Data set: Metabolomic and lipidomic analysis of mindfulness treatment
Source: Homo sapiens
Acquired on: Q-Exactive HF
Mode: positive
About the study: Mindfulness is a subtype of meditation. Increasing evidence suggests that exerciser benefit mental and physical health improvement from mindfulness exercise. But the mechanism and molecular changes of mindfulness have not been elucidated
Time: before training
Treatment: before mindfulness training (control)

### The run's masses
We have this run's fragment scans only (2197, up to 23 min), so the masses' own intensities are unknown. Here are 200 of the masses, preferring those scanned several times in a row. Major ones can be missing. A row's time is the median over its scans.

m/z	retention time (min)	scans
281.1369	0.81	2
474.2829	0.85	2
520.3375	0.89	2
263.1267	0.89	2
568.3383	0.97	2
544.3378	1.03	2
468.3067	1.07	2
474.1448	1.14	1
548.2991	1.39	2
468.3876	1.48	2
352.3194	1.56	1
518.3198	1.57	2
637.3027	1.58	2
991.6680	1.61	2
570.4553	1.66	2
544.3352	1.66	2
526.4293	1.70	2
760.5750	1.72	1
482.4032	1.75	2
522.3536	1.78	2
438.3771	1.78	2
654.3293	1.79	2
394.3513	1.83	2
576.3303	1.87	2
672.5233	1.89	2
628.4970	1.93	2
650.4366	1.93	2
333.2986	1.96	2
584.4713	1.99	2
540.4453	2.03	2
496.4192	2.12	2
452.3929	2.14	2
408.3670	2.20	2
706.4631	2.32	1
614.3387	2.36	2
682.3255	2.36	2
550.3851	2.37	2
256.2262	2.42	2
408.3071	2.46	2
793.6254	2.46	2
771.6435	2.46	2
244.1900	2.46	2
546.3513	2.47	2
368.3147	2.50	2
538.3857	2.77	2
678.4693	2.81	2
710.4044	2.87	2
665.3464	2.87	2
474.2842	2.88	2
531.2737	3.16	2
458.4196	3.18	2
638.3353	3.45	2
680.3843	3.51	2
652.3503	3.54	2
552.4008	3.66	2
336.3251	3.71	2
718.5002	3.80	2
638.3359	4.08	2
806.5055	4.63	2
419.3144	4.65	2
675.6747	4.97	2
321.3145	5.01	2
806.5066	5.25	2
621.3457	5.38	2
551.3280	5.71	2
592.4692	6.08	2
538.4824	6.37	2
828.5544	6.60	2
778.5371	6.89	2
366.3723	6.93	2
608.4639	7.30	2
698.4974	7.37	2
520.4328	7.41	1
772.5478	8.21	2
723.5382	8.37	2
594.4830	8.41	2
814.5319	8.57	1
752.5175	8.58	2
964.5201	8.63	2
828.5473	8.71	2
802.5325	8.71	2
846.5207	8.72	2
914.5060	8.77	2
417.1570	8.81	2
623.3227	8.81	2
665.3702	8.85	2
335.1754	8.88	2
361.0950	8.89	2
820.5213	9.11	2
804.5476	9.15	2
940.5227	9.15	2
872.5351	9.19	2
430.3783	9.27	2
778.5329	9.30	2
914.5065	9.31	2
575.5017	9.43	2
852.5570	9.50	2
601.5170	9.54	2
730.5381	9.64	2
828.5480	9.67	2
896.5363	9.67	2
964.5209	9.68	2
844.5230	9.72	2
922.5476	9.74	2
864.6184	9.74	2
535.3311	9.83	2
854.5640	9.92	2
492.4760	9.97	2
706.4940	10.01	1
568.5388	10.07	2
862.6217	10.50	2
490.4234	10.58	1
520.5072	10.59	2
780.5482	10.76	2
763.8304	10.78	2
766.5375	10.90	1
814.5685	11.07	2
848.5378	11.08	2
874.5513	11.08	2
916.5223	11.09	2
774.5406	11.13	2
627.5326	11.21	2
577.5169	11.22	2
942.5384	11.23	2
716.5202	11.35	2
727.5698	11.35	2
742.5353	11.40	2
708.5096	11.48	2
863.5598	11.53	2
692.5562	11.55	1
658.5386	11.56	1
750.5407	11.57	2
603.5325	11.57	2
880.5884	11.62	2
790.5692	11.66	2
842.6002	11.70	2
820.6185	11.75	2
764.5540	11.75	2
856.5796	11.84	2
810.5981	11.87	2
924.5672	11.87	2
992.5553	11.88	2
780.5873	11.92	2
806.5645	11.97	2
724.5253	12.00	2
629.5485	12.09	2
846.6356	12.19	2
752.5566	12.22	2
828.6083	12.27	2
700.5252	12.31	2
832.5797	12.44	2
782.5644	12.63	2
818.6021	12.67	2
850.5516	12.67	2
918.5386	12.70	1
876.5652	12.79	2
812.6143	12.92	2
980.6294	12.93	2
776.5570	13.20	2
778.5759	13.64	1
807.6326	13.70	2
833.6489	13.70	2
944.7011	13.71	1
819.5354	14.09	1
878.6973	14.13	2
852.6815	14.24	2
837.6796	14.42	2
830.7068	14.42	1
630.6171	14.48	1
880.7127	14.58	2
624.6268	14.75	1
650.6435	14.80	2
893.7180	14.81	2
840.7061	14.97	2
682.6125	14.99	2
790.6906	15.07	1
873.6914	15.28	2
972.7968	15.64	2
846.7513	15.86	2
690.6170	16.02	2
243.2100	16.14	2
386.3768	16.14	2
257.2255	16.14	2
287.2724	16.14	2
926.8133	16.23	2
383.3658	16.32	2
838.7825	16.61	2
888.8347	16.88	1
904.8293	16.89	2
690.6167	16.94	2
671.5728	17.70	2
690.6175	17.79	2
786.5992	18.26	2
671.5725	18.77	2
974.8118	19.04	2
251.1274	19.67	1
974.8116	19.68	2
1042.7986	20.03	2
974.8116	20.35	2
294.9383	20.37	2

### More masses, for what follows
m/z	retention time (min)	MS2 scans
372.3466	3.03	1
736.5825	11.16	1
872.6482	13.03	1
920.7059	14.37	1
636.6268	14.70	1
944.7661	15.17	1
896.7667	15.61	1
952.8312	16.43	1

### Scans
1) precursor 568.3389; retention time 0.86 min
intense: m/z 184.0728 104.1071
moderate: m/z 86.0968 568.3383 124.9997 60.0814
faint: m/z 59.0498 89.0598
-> LPC 22:6, C30H50NO7P, [M+H]+; lysophosphatidylcholine by its class-specific fragments.
Peak formulas, by exact mass: 568.3383: C30H51NO7P+ (precursor); 184.0728: C5H15NO4P+; 124.9997: C2H6O4P+; 104.1071: C5H14NO+; 86.0968: C5H12N+; 60.0814: C3H10N+; 59.0498: C3H7O+

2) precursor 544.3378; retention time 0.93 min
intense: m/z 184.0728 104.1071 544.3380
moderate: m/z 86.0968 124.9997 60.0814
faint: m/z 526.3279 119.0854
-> lysophosphatidylcholine; LPC 20:4; C28H50NO7P; [M+H]+.
Peak formulas, by exact mass: 544.3380: C28H51NO7P+ (precursor); 526.3279: C28H49NO6P+; 184.0728: C5H15NO4P+; 124.9997: C2H6O4P+; 119.0854: C9H11+; 104.1071: C5H14NO+; 86.0968: C5H12N+; 60.0814: C3H10N+

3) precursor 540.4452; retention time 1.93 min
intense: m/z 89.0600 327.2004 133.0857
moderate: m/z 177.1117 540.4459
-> [M+NH4]+ of C28H58O8; a weak lead is CCCCCCCCCCCCCCOCCOCCOCCOCCOCCOCCOCCO or something close to it.
Peak formulas, by exact mass: 540.4459: C28H62NO8+ (precursor); 327.2004: C14H31O8+

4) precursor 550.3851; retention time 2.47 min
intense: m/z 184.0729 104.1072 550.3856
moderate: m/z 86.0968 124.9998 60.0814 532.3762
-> lysophosphatidylcholine; LPC 20:1; C28H56NO7P; [M+H]+.
Peak formulas, by exact mass: 550.3856: C28H57NO7P+ (precursor); 532.3762: C28H55NO6P+; 184.0729: C5H15NO4P+; 124.9998: C2H6O4P+; 104.1072: C5H14NO+; 86.0968: C5H12N+; 60.0814: C3H10N+

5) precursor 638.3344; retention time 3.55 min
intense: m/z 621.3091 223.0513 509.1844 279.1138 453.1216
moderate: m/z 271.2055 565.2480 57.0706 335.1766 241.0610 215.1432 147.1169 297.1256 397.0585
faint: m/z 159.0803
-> Tentatively CC(C)(C)c1ccc(OP2OCC3(CO2)COP(=O)(Oc2ccc(C(C)(C)C)cc2C(C)(C)C)OC3)c(C(C)(C)C)c1 (C33H50O7P2, [M+NH4]+).
Peak formulas, by exact mass: 621.3091: C33H51O7P2+; 565.2480: C29H43O7P2+; 509.1844: C25H35O7P2+; 453.1216: C21H27O7P2+; 335.1766: C19H28O3P+; 297.1256: C15H22O4P+; 279.1138: C15H20O3P+; 271.2055: C19H27O+; 223.0513: C11H12O3P+; 215.1432: C15H19O+; 159.0803: C11H11O+; 147.1169: C11H15+; 57.0706: C4H9+
Ranked candidates for C33H50O7P2 [M+NH4]+: CC(C)(C)c1ccc(OP2OCC3(CO2)COP(=O)(Oc2ccc(C(C)(C)C)cc2C(C)(C)C)OC3)c(C(C)(C)C)c1 (55%); none of these (45%)

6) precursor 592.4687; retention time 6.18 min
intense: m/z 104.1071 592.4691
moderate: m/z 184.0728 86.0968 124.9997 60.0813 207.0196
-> Lipid LPC O-24:1 (C32H66NO6P, [M+H]+); chains and positions are not fixed.
Peak formulas, by exact mass: 592.4691: C32H67NO6P+ (precursor); 184.0728: C5H15NO4P+; 124.9997: C2H6O4P+; 104.1071: C5H14NO+; 86.0968: C5H12N+; 60.0813: C3H10N+

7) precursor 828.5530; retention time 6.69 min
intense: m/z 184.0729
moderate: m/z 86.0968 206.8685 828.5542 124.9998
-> Fragments are those of a phosphatidylcholine. Mass fits PC 40:9, C48H78NO8P, as [M+H]+.
Peak formulas, by exact mass: 828.5542: C48H79NO8P+ (precursor); 184.0729: C5H15NO4P+; 124.9998: C2H6O4P+; 86.0968: C5H12N+

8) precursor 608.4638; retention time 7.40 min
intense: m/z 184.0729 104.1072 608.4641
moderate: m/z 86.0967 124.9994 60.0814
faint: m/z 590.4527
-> Fragments are those of a lysophosphatidylcholine. Mass fits LPC 24:0, C32H66NO7P, as [M+H]+.
Peak formulas, by exact mass: 608.4641: C32H67NO7P+ (precursor); 590.4527: C32H65NO6P+; 184.0729: C5H15NO4P+; 124.9994: C2H6O4P+; 104.1072: C5H14NO+; 86.0967: C5H12N+; 60.0814: C3H10N+

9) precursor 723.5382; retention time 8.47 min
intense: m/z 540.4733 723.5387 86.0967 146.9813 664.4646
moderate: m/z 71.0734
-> Lipid SM 34:2;O2 (C39H77N2O6P, [M+Na]+); chains and positions are not fixed.
Peak formulas, by exact mass: 723.5387: C39H77N2NaO6P+ (precursor); 540.4733: C34H63NNaO2+; 146.9813: C2H5NaO4P+; 86.0967: C5H12N+

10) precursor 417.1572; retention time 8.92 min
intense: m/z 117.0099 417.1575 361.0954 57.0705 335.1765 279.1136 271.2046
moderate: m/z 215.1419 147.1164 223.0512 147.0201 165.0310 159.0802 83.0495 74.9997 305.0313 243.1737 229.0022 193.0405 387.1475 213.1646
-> Tentatively CC(C)(C)c1ccc(OP2OCC3(COP(O)OC3)CO2)c(C(C)(C)C)c1 (C19H30O6P2, [M+H]+).
Peak formulas, by exact mass: 417.1575: C19H31O6P2+ (precursor); 387.1475: C18H29O5P2+; 361.0954: C15H23O6P2+; 335.1765: C19H28O3P+; 279.1136: C15H20O3P+; 243.1737: C17H23O+; 229.0022: C5H11O6P2+; 223.0512: C11H12O3P+; 213.1646: C16H21+; 159.0802: C11H11O+; 147.1164: C11H15+; 147.0201: C5H8O3P+; 83.0495: C5H7O+; 57.0705: C4H9+
Ranked candidates for C19H30O6P2 [M+H]+: CC(C)(C)c1ccc(OP2OCC3(COP(O)OC3)CO2)c(C(C)(C)C)c1 (63%); none of these (37%)

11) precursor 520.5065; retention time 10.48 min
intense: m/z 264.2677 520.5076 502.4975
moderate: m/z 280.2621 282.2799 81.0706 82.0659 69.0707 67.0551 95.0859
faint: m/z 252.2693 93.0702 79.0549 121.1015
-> Cer 18:1;O2/16:0, C34H67NO3, [M+H-H2O]+; ceramide by its class-specific fragments.
Peak formulas, by exact mass: 520.5076: C34H66NO2+ (precursor); 502.4975: C34H64NO+; 282.2799: C18H36NO+; 264.2677: C18H34N+; 252.2693: C17H34N+; 121.1015: C9H13+; 95.0859: C7H11+; 93.0702: C7H9+; 82.0659: C5H8N+; 81.0706: C6H9+; 79.0549: C6H7+; 69.0707: C5H9+; 67.0551: C5H7+

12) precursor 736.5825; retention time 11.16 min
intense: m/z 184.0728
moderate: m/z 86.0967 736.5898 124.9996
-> A weak lead: PC O-32:0;O, C40H82NO8P, [M+H]+.
Peak formulas, by exact mass: 736.5898: C40H83NO8P+ (precursor); 184.0728: C5H15NO4P+; 124.9996: C2H6O4P+; 86.0967: C5H12N+

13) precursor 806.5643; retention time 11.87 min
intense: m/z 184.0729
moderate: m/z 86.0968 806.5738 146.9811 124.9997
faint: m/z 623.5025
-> Lipid PC 38:6 (C46H80NO8P, [M+H]+); chains and positions are not fixed.
Peak formulas, by exact mass: 806.5738: C46H81NO8P+ (precursor); 184.0729: C5H15NO4P+; 124.9997: C2H6O4P+; 86.0968: C5H12N+

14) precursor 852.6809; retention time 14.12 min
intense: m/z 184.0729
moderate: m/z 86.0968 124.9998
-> [M+H]+ of PC O-42:4, C50H94NO7P (rule-based lipid annotation).
Peak formulas, by exact mass: 184.0729: C5H15NO4P+; 124.9998: C2H6O4P+; 86.0968: C5H12N+

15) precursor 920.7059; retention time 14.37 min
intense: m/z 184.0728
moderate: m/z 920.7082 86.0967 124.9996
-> Level 3: PC 46:5 | C54H98NO8P | [M+H]+.
Peak formulas, by exact mass: 920.7082: C54H99NO8P+ (precursor); 184.0728: C5H15NO4P+; 124.9996: C2H6O4P+; 86.0967: C5H12N+

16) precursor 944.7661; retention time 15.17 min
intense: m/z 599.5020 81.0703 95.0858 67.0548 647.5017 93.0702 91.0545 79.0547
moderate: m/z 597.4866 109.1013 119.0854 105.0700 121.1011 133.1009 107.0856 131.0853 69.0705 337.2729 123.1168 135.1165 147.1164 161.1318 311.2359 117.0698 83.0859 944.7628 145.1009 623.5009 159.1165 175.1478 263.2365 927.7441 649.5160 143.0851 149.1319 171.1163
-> Lipid: TG 58:10 (C61H98O6, [M+NH4]+).
Peak formulas, by exact mass: 944.7628: C61H102NO6+ (precursor); 927.7441: C61H99O6+; 647.5017: C43H67O4+; 599.5020: C39H67O4+; 597.4866: C39H65O4+; 337.2729: C21H37O3+; 311.2359: C22H31O+; 263.2365: C18H31O+; 175.1478: C13H19+; 171.1163: C13H15+; 161.1318: C12H17+; 159.1165: C12H15+; 149.1319: C11H17+; 147.1164: C11H15+; 145.1009: C11H13+; 143.0851: C11H11+; 135.1165: C10H15+; 133.1009: C10H13+; 131.0853: C10H11+; 123.1168: C9H15+; 121.1011: C9H13+; 119.0854: C9H11+; 117.0698: C9H9+; 109.1013: C8H13+; 107.0856: C8H11+; 105.0700: C8H9+; 95.0858: C7H11+; 93.0702: C7H9+; 91.0545: C7H7+; 83.0859: C6H11+; 81.0703: C6H9+; 79.0547: C6H7+; 69.0705: C5H9+; 67.0548: C5H7+

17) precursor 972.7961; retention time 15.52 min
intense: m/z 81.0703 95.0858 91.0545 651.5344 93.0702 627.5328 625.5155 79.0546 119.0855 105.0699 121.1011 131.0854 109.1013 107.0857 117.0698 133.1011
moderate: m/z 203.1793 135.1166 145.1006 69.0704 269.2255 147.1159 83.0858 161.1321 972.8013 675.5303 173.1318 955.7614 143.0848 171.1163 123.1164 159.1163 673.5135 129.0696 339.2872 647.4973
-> Level 3: TG 60:10 | C63H102O6 | [M+NH4]+.
Peak formulas, by exact mass: 972.8013: C63H106NO6+ (precursor); 651.5344: C43H71O4+; 627.5328: C41H71O4+; 269.2255: C20H29+; 203.1793: C15H23+; 173.1318: C13H17+; 171.1163: C13H15+; 161.1321: C12H17+; 159.1163: C12H15+; 147.1159: C11H15+; 145.1006: C11H13+; 143.0848: C11H11+; 135.1166: C10H15+; 133.1011: C10H13+; 131.0854: C10H11+; 129.0696: C10H9+; 123.1164: C9H15+; 121.1011: C9H13+; 119.0855: C9H11+; 117.0698: C9H9+; 109.1013: C8H13+; 107.0857: C8H11+; 105.0699: C8H9+; 95.0858: C7H11+; 93.0702: C7H9+; 91.0545: C7H7+; 83.0858: C6H11+; 81.0703: C6H9+; 79.0546: C6H7+; 69.0704: C5H9+

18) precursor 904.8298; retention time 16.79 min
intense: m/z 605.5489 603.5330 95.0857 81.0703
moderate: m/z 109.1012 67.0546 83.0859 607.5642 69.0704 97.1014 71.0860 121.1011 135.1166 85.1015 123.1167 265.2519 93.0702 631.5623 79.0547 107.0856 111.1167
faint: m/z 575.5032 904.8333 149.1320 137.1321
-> Level 3: TG 54:2 | C57H106O6 | [M+NH4]+.
Peak formulas, by exact mass: 904.8333: C57H110NO6+ (precursor); 607.5642: C39H75O4+; 605.5489: C39H73O4+; 603.5330: C39H71O4+; 575.5032: C37H67O4+; 265.2519: C18H33O+; 149.1320: C11H17+; 137.1321: C10H17+; 135.1166: C10H15+; 123.1167: C9H15+; 121.1011: C9H13+; 111.1167: C8H15+; 109.1012: C8H13+; 107.0856: C8H11+; 97.1014: C7H13+; 95.0857: C7H11+; 93.0702: C7H9+; 85.1015: C6H13+; 83.0859: C6H11+; 81.0703: C6H9+; 79.0547: C6H7+; 71.0860: C5H11+; 69.0704: C5H9+; 67.0546: C5H7+

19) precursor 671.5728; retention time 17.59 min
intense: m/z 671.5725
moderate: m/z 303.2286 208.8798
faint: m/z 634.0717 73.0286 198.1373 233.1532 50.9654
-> Lipid CE 18:2 (C45H76O2, [M+Na]+); chains and positions are not fixed. This ion alone may not settle the call.
Peak formulas, by exact mass: 671.5725: C45H76NaO2+ (precursor); 303.2286: C18H32NaO2+; 233.1532: C15H21O2+; 73.0286: C3H5O2+

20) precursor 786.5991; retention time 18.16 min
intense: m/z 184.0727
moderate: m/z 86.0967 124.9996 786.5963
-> Lipid: PC 36:2 (C44H84NO8P, [M+H]+).
Peak formulas, by exact mass: 786.5963: C44H85NO8P+ (precursor); 184.0727: C5H15NO4P+; 124.9996: C2H6O4P+; 86.0967: C5H12N+

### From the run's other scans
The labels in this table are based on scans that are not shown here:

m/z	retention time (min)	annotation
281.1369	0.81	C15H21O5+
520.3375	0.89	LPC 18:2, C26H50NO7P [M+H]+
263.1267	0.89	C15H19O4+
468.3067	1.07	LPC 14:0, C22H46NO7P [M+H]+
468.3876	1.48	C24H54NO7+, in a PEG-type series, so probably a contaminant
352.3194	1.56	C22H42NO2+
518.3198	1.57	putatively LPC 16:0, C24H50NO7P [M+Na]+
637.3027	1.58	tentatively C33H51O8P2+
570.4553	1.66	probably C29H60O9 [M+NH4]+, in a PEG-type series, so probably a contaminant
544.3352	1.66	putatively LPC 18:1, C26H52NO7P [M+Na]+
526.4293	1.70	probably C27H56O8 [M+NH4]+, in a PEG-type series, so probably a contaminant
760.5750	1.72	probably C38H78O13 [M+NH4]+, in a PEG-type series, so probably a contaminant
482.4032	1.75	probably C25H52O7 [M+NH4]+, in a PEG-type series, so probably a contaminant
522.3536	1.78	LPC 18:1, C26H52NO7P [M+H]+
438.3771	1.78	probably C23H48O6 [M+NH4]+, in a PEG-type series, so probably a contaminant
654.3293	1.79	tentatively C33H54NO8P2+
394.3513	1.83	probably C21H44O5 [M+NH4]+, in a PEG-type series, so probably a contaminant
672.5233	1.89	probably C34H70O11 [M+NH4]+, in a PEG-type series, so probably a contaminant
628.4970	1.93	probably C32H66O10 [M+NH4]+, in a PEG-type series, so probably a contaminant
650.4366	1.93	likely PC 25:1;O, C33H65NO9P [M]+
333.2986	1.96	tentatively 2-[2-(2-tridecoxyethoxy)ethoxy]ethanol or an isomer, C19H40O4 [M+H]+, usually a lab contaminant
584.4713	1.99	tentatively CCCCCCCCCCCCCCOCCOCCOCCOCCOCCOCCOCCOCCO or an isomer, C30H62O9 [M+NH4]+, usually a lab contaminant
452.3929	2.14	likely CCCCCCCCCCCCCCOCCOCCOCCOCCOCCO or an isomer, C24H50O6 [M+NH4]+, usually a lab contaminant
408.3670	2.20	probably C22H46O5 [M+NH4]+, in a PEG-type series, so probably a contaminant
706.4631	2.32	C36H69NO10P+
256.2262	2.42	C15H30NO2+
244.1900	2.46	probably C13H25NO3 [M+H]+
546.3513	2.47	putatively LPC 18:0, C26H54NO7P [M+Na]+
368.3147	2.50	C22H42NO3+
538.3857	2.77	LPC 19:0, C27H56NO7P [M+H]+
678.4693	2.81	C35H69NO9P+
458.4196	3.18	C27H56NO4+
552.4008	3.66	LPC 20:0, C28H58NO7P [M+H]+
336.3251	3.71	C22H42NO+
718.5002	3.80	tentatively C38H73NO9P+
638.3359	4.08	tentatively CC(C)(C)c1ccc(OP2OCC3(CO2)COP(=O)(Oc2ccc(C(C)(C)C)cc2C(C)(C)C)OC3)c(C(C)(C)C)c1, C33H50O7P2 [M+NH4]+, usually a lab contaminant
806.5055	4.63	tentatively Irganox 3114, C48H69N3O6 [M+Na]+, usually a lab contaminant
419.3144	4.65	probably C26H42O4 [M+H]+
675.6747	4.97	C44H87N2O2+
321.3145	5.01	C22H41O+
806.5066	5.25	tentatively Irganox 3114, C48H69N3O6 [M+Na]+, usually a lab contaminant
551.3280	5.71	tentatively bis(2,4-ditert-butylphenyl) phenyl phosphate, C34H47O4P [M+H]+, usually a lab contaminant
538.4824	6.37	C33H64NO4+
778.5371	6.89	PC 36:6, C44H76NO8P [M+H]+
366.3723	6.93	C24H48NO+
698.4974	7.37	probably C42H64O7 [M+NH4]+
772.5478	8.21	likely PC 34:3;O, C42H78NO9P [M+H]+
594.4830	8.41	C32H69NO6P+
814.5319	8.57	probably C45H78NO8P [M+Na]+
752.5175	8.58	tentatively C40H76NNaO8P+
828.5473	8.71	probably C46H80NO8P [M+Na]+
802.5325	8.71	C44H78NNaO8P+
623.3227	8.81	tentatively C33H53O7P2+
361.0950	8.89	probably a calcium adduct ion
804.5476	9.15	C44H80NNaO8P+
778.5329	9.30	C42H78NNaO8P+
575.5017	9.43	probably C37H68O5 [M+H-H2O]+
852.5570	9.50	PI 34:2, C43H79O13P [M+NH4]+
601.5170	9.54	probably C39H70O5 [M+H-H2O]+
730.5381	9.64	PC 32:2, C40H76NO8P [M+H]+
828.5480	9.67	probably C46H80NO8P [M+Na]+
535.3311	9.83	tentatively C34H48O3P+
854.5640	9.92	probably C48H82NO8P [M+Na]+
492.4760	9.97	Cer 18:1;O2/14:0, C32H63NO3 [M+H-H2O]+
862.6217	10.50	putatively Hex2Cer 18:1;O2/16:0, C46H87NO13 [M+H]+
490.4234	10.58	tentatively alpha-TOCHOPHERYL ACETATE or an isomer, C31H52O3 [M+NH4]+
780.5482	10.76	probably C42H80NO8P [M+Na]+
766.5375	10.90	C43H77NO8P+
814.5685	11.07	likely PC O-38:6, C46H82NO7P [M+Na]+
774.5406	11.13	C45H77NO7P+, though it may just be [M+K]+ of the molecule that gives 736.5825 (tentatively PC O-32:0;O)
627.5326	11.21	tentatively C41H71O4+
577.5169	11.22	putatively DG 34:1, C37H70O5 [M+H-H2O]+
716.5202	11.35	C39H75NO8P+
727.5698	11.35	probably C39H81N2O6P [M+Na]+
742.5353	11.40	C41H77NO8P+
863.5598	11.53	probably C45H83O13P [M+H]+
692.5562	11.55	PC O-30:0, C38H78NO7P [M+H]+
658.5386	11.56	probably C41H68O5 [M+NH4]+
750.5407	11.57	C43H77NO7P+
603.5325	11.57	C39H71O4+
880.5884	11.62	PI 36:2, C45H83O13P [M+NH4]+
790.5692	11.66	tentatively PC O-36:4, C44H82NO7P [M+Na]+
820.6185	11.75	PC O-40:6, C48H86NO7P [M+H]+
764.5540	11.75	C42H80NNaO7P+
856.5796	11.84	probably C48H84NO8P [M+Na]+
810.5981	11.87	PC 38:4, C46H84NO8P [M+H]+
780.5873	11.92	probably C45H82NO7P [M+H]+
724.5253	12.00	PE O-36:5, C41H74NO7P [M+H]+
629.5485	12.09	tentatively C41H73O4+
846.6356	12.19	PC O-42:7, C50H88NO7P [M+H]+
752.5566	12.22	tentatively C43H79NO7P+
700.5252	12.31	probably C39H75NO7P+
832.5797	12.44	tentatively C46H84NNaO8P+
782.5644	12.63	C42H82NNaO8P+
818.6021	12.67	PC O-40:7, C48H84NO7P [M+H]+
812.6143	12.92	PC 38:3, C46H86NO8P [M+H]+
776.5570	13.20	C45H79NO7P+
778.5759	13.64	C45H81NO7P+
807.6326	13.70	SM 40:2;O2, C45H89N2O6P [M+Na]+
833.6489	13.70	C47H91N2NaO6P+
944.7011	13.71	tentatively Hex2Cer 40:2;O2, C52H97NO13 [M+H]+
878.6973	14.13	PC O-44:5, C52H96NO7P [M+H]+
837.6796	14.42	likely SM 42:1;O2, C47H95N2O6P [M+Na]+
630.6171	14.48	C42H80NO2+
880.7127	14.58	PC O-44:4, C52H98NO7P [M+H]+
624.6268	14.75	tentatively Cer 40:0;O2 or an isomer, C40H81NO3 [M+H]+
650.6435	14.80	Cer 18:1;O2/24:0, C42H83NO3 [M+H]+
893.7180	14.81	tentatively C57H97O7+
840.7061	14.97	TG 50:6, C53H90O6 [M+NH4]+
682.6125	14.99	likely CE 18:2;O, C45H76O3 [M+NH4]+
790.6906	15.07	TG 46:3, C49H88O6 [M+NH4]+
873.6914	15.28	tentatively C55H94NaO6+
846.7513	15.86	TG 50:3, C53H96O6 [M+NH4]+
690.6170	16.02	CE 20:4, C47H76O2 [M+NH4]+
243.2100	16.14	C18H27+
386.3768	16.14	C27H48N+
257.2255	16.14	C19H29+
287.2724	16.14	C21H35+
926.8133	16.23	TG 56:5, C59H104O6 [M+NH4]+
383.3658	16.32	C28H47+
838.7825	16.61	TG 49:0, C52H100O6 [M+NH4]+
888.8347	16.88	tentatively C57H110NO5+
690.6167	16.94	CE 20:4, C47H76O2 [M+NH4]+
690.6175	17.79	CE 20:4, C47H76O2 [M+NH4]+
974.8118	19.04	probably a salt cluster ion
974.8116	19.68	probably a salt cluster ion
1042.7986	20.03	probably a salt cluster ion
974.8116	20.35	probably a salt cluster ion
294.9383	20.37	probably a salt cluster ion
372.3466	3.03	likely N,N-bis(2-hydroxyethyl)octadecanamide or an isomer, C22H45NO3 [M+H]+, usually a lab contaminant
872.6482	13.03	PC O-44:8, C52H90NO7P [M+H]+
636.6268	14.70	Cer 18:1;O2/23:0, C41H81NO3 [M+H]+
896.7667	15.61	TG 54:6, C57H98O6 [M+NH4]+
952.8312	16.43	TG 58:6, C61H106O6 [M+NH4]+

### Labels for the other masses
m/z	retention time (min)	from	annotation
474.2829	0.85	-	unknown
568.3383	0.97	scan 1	LPC 22:6, C30H50NO7P [M+H]+
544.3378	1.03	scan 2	LPC 20:4, C28H50NO7P [M+H]+
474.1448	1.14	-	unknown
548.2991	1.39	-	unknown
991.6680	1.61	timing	probably [2M+H]+ of the molecule that gives 518.3198 (putatively LPC 16:0)
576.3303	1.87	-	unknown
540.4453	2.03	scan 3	tentatively CCCCCCCCCCCCCCOCCOCCOCCOCCOCCOCCOCCO or an isomer, C28H58O8 [M+NH4]+, usually a lab contaminant
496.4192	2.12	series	probably a PEG-type polymer or detergent, one of a series 44.026 Da apart in neutral mass
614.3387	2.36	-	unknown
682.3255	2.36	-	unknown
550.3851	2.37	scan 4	LPC 20:1, C28H56NO7P [M+H]+
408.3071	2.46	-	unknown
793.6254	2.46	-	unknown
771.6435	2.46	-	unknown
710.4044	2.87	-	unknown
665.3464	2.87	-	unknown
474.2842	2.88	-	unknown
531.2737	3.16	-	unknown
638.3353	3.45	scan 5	tentatively CC(C)(C)c1ccc(OP2OCC3(CO2)COP(=O)(Oc2ccc(C(C)(C)C)cc2C(C)(C)C)OC3)c(C(C)(C)C)c1, C33H50O7P2 [M+NH4]+, usually a lab contaminant
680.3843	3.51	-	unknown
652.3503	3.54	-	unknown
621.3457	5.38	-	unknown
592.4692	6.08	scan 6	LPC O-24:1, C32H66NO6P [M+H]+
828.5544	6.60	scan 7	PC 40:9, C48H78NO8P [M+H]+
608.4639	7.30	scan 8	LPC 24:0, C32H66NO7P [M+H]+
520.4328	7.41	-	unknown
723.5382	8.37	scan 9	SM 34:2;O2, C39H77N2O6P [M+Na]+
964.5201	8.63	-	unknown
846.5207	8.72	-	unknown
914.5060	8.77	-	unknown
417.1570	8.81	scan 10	tentatively CC(C)(C)c1ccc(OP2OCC3(COP(O)OC3)CO2)c(C(C)(C)C)c1, C19H30O6P2 [M+H]+, usually a lab contaminant
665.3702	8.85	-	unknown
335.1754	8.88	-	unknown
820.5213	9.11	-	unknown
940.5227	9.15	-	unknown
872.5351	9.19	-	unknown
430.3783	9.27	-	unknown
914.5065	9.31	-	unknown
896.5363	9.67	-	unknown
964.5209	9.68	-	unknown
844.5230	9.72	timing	probably [M+K]+ of the molecule that gives 828.5480 (C46H80NO8P)
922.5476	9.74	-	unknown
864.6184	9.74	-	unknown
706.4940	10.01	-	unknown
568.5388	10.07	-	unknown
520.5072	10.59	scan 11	Cer 18:1;O2/16:0, C34H67NO3 [M+H-H2O]+
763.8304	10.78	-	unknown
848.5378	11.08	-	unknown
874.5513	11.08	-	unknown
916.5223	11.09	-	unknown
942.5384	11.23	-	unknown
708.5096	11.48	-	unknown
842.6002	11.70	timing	probably [M+Na]+ of the molecule that gives 820.6185 (PC O-40:6)
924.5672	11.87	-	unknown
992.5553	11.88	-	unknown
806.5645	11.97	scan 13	PC 38:6, C46H80NO8P [M+H]+
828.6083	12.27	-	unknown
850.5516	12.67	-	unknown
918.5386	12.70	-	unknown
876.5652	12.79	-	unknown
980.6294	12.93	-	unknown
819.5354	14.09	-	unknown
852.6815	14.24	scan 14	PC O-42:4, C50H94NO7P [M+H]+
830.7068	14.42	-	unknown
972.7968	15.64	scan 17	TG 60:10, C63H102O6 [M+NH4]+
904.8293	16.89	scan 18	TG 54:2, C57H106O6 [M+NH4]+
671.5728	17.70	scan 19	likely CE 18:2, C45H76O2 [M+Na]+
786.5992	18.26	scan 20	PC 36:2, C44H84NO8P [M+H]+
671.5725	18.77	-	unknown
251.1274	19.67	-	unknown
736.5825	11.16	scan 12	tentatively PC O-32:0;O, C40H82NO8P [M+H]+
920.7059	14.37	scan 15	PC 46:5, C54H98NO8P [M+H]+
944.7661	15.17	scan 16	TG 58:10, C61H98O6 [M+NH4]+

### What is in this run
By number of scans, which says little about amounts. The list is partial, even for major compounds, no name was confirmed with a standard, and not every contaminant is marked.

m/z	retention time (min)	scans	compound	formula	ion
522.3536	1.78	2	LPC 18:1	C26H52NO7P	[M+H]+
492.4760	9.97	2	Cer 18:1;O2/14:0	C32H63NO3	[M+H-H2O]+
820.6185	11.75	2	PC O-40:6	C48H86NO7P	[M+H]+
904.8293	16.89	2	TG 54:2	C57H106O6	[M+NH4]+
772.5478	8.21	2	likely PC 34:3;O	C42H78NO9P	[M+H]+
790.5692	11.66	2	tentatively PC O-36:4	C44H82NO7P	[M+Na]+
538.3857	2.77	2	LPC 19:0	C27H56NO7P	[M+H]+
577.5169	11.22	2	putatively DG 34:1	C37H70O5	[M+H-H2O]+
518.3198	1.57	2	putatively LPC 16:0	C24H50NO7P	[M+Na]+
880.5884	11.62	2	PI 36:2	C45H83O13P	[M+NH4]+
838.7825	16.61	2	TG 49:0	C52H100O6	[M+NH4]+
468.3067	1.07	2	LPC 14:0	C22H46NO7P	[M+H]+
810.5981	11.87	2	PC 38:4	C46H84NO8P	[M+H]+
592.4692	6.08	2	LPC O-24:1	C32H66NO6P	[M+H]+
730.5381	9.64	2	PC 32:2	C40H76NO8P	[M+H]+
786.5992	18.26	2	PC 36:2	C44H84NO8P	[M+H]+
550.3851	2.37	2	LPC 20:1	C28H56NO7P	[M+H]+
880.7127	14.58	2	PC O-44:4	C52H98NO7P	[M+H]+
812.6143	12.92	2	PC 38:3	C46H86NO8P	[M+H]+
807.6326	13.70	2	SM 40:2;O2	C45H89N2O6P	[M+Na]+
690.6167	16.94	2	CE 20:4	C47H76O2	[M+NH4]+
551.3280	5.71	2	tentatively bis(2,4-ditert-butylphenyl) phenyl phosphate, usually a lab contaminant	C34H47O4P	[M+H]+
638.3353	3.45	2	tentatively CC(C)(C)c1ccc(OP2OCC3(CO2)COP(=O)(Oc2ccc(C(C)(C)C)cc2C(C)(C)C)OC3)c(C(C)(C)C)c1, usually a lab contaminant	C33H50O7P2	[M+NH4]+
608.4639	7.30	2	LPC 24:0	C32H66NO7P	[M+H]+
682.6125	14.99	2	likely CE 18:2;O	C45H76O3	[M+NH4]+
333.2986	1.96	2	tentatively 2-[2-(2-tridecoxyethoxy)ethoxy]ethanol or an isomer, usually a lab contaminant	C19H40O4	[M+H]+
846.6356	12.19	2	PC O-42:7	C50H88NO7P	[M+H]+
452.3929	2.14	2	likely CCCCCCCCCCCCCCOCCOCCOCCOCCOCCO or an isomer, usually a lab contaminant	C24H50O6	[M+NH4]+
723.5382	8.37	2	SM 34:2;O2	C39H77N2O6P	[M+Na]+
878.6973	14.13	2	PC O-44:5	C52H96NO7P	[M+H]+
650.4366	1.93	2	likely PC 25:1;O	C33H65NO9P	[M]+
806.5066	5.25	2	tentatively Irganox 3114, usually a lab contaminant	C48H69N3O6	[M+Na]+
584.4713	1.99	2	tentatively CCCCCCCCCCCCCCOCCOCCOCCOCCOCCOCCOCCOCCO or an isomer, usually a lab contaminant	C30H62O9	[M+NH4]+
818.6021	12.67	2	PC O-40:7	C48H84NO7P	[M+H]+
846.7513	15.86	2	TG 50:3	C53H96O6	[M+NH4]+
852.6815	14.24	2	PC O-42:4	C50H94NO7P	[M+H]+
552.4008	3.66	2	LPC 20:0	C28H58NO7P	[M+H]+
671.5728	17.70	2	likely CE 18:2	C45H76O2	[M+Na]+
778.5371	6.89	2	PC 36:6	C44H76NO8P	[M+H]+
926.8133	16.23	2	TG 56:5	C59H104O6	[M+NH4]+
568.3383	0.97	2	LPC 22:6	C30H50NO7P	[M+H]+
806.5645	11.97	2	PC 38:6	C46H80NO8P	[M+H]+
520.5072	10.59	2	Cer 18:1;O2/16:0	C34H67NO3	[M+H-H2O]+
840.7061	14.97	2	TG 50:6	C53H90O6	[M+NH4]+
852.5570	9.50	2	PI 34:2	C43H79O13P	[M+NH4]+
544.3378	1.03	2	LPC 20:4	C28H50NO7P	[M+H]+
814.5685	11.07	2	likely PC O-38:6	C46H82NO7P	[M+Na]+
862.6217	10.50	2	putatively Hex2Cer 18:1;O2/16:0	C46H87NO13	[M+H]+
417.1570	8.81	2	tentatively CC(C)(C)c1ccc(OP2OCC3(COP(O)OC3)CO2)c(C(C)(C)C)c1, usually a lab contaminant	C19H30O6P2	[M+H]+
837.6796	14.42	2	likely SM 42:1;O2	C47H95N2O6P	[M+Na]+
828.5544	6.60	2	PC 40:9	C48H78NO8P	[M+H]+
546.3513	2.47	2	putatively LPC 18:0	C26H54NO7P	[M+Na]+
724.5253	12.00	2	PE O-36:5	C41H74NO7P	[M+H]+
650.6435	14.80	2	Cer 18:1;O2/24:0	C42H83NO3	[M+H]+
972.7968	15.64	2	TG 60:10	C63H102O6	[M+NH4]+
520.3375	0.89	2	LPC 18:2	C26H50NO7P	[M+H]+
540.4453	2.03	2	tentatively CCCCCCCCCCCCCCOCCOCCOCCOCCOCCOCCOCCO or an isomer, usually a lab contaminant	C28H58O8	[M+NH4]+
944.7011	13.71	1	tentatively Hex2Cer 40:2;O2	C52H97NO13	[M+H]+
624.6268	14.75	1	tentatively Cer 40:0;O2 or an isomer	C40H81NO3	[M+H]+
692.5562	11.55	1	PC O-30:0	C38H78NO7P	[M+H]+
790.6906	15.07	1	TG 46:3	C49H88O6	[M+NH4]+
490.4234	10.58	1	tentatively alpha-TOCHOPHERYL ACETATE or an isomer	C31H52O3	[M+NH4]+
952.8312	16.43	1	TG 58:6	C61H106O6	[M+NH4]+
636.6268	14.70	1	Cer 18:1;O2/23:0	C41H81NO3	[M+H]+
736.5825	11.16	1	tentatively PC O-32:0;O	C40H82NO8P	[M+H]+
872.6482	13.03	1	PC O-44:8	C52H90NO7P	[M+H]+
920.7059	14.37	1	PC 46:5	C54H98NO8P	[M+H]+
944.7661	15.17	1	TG 58:10	C61H98O6	[M+NH4]+
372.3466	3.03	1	likely N,N-bis(2-hydroxyethyl)octadecanamide or an isomer, usually a lab contaminant	C22H45NO3	[M+H]+
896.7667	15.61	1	TG 54:6	C57H98O6	[M+NH4]+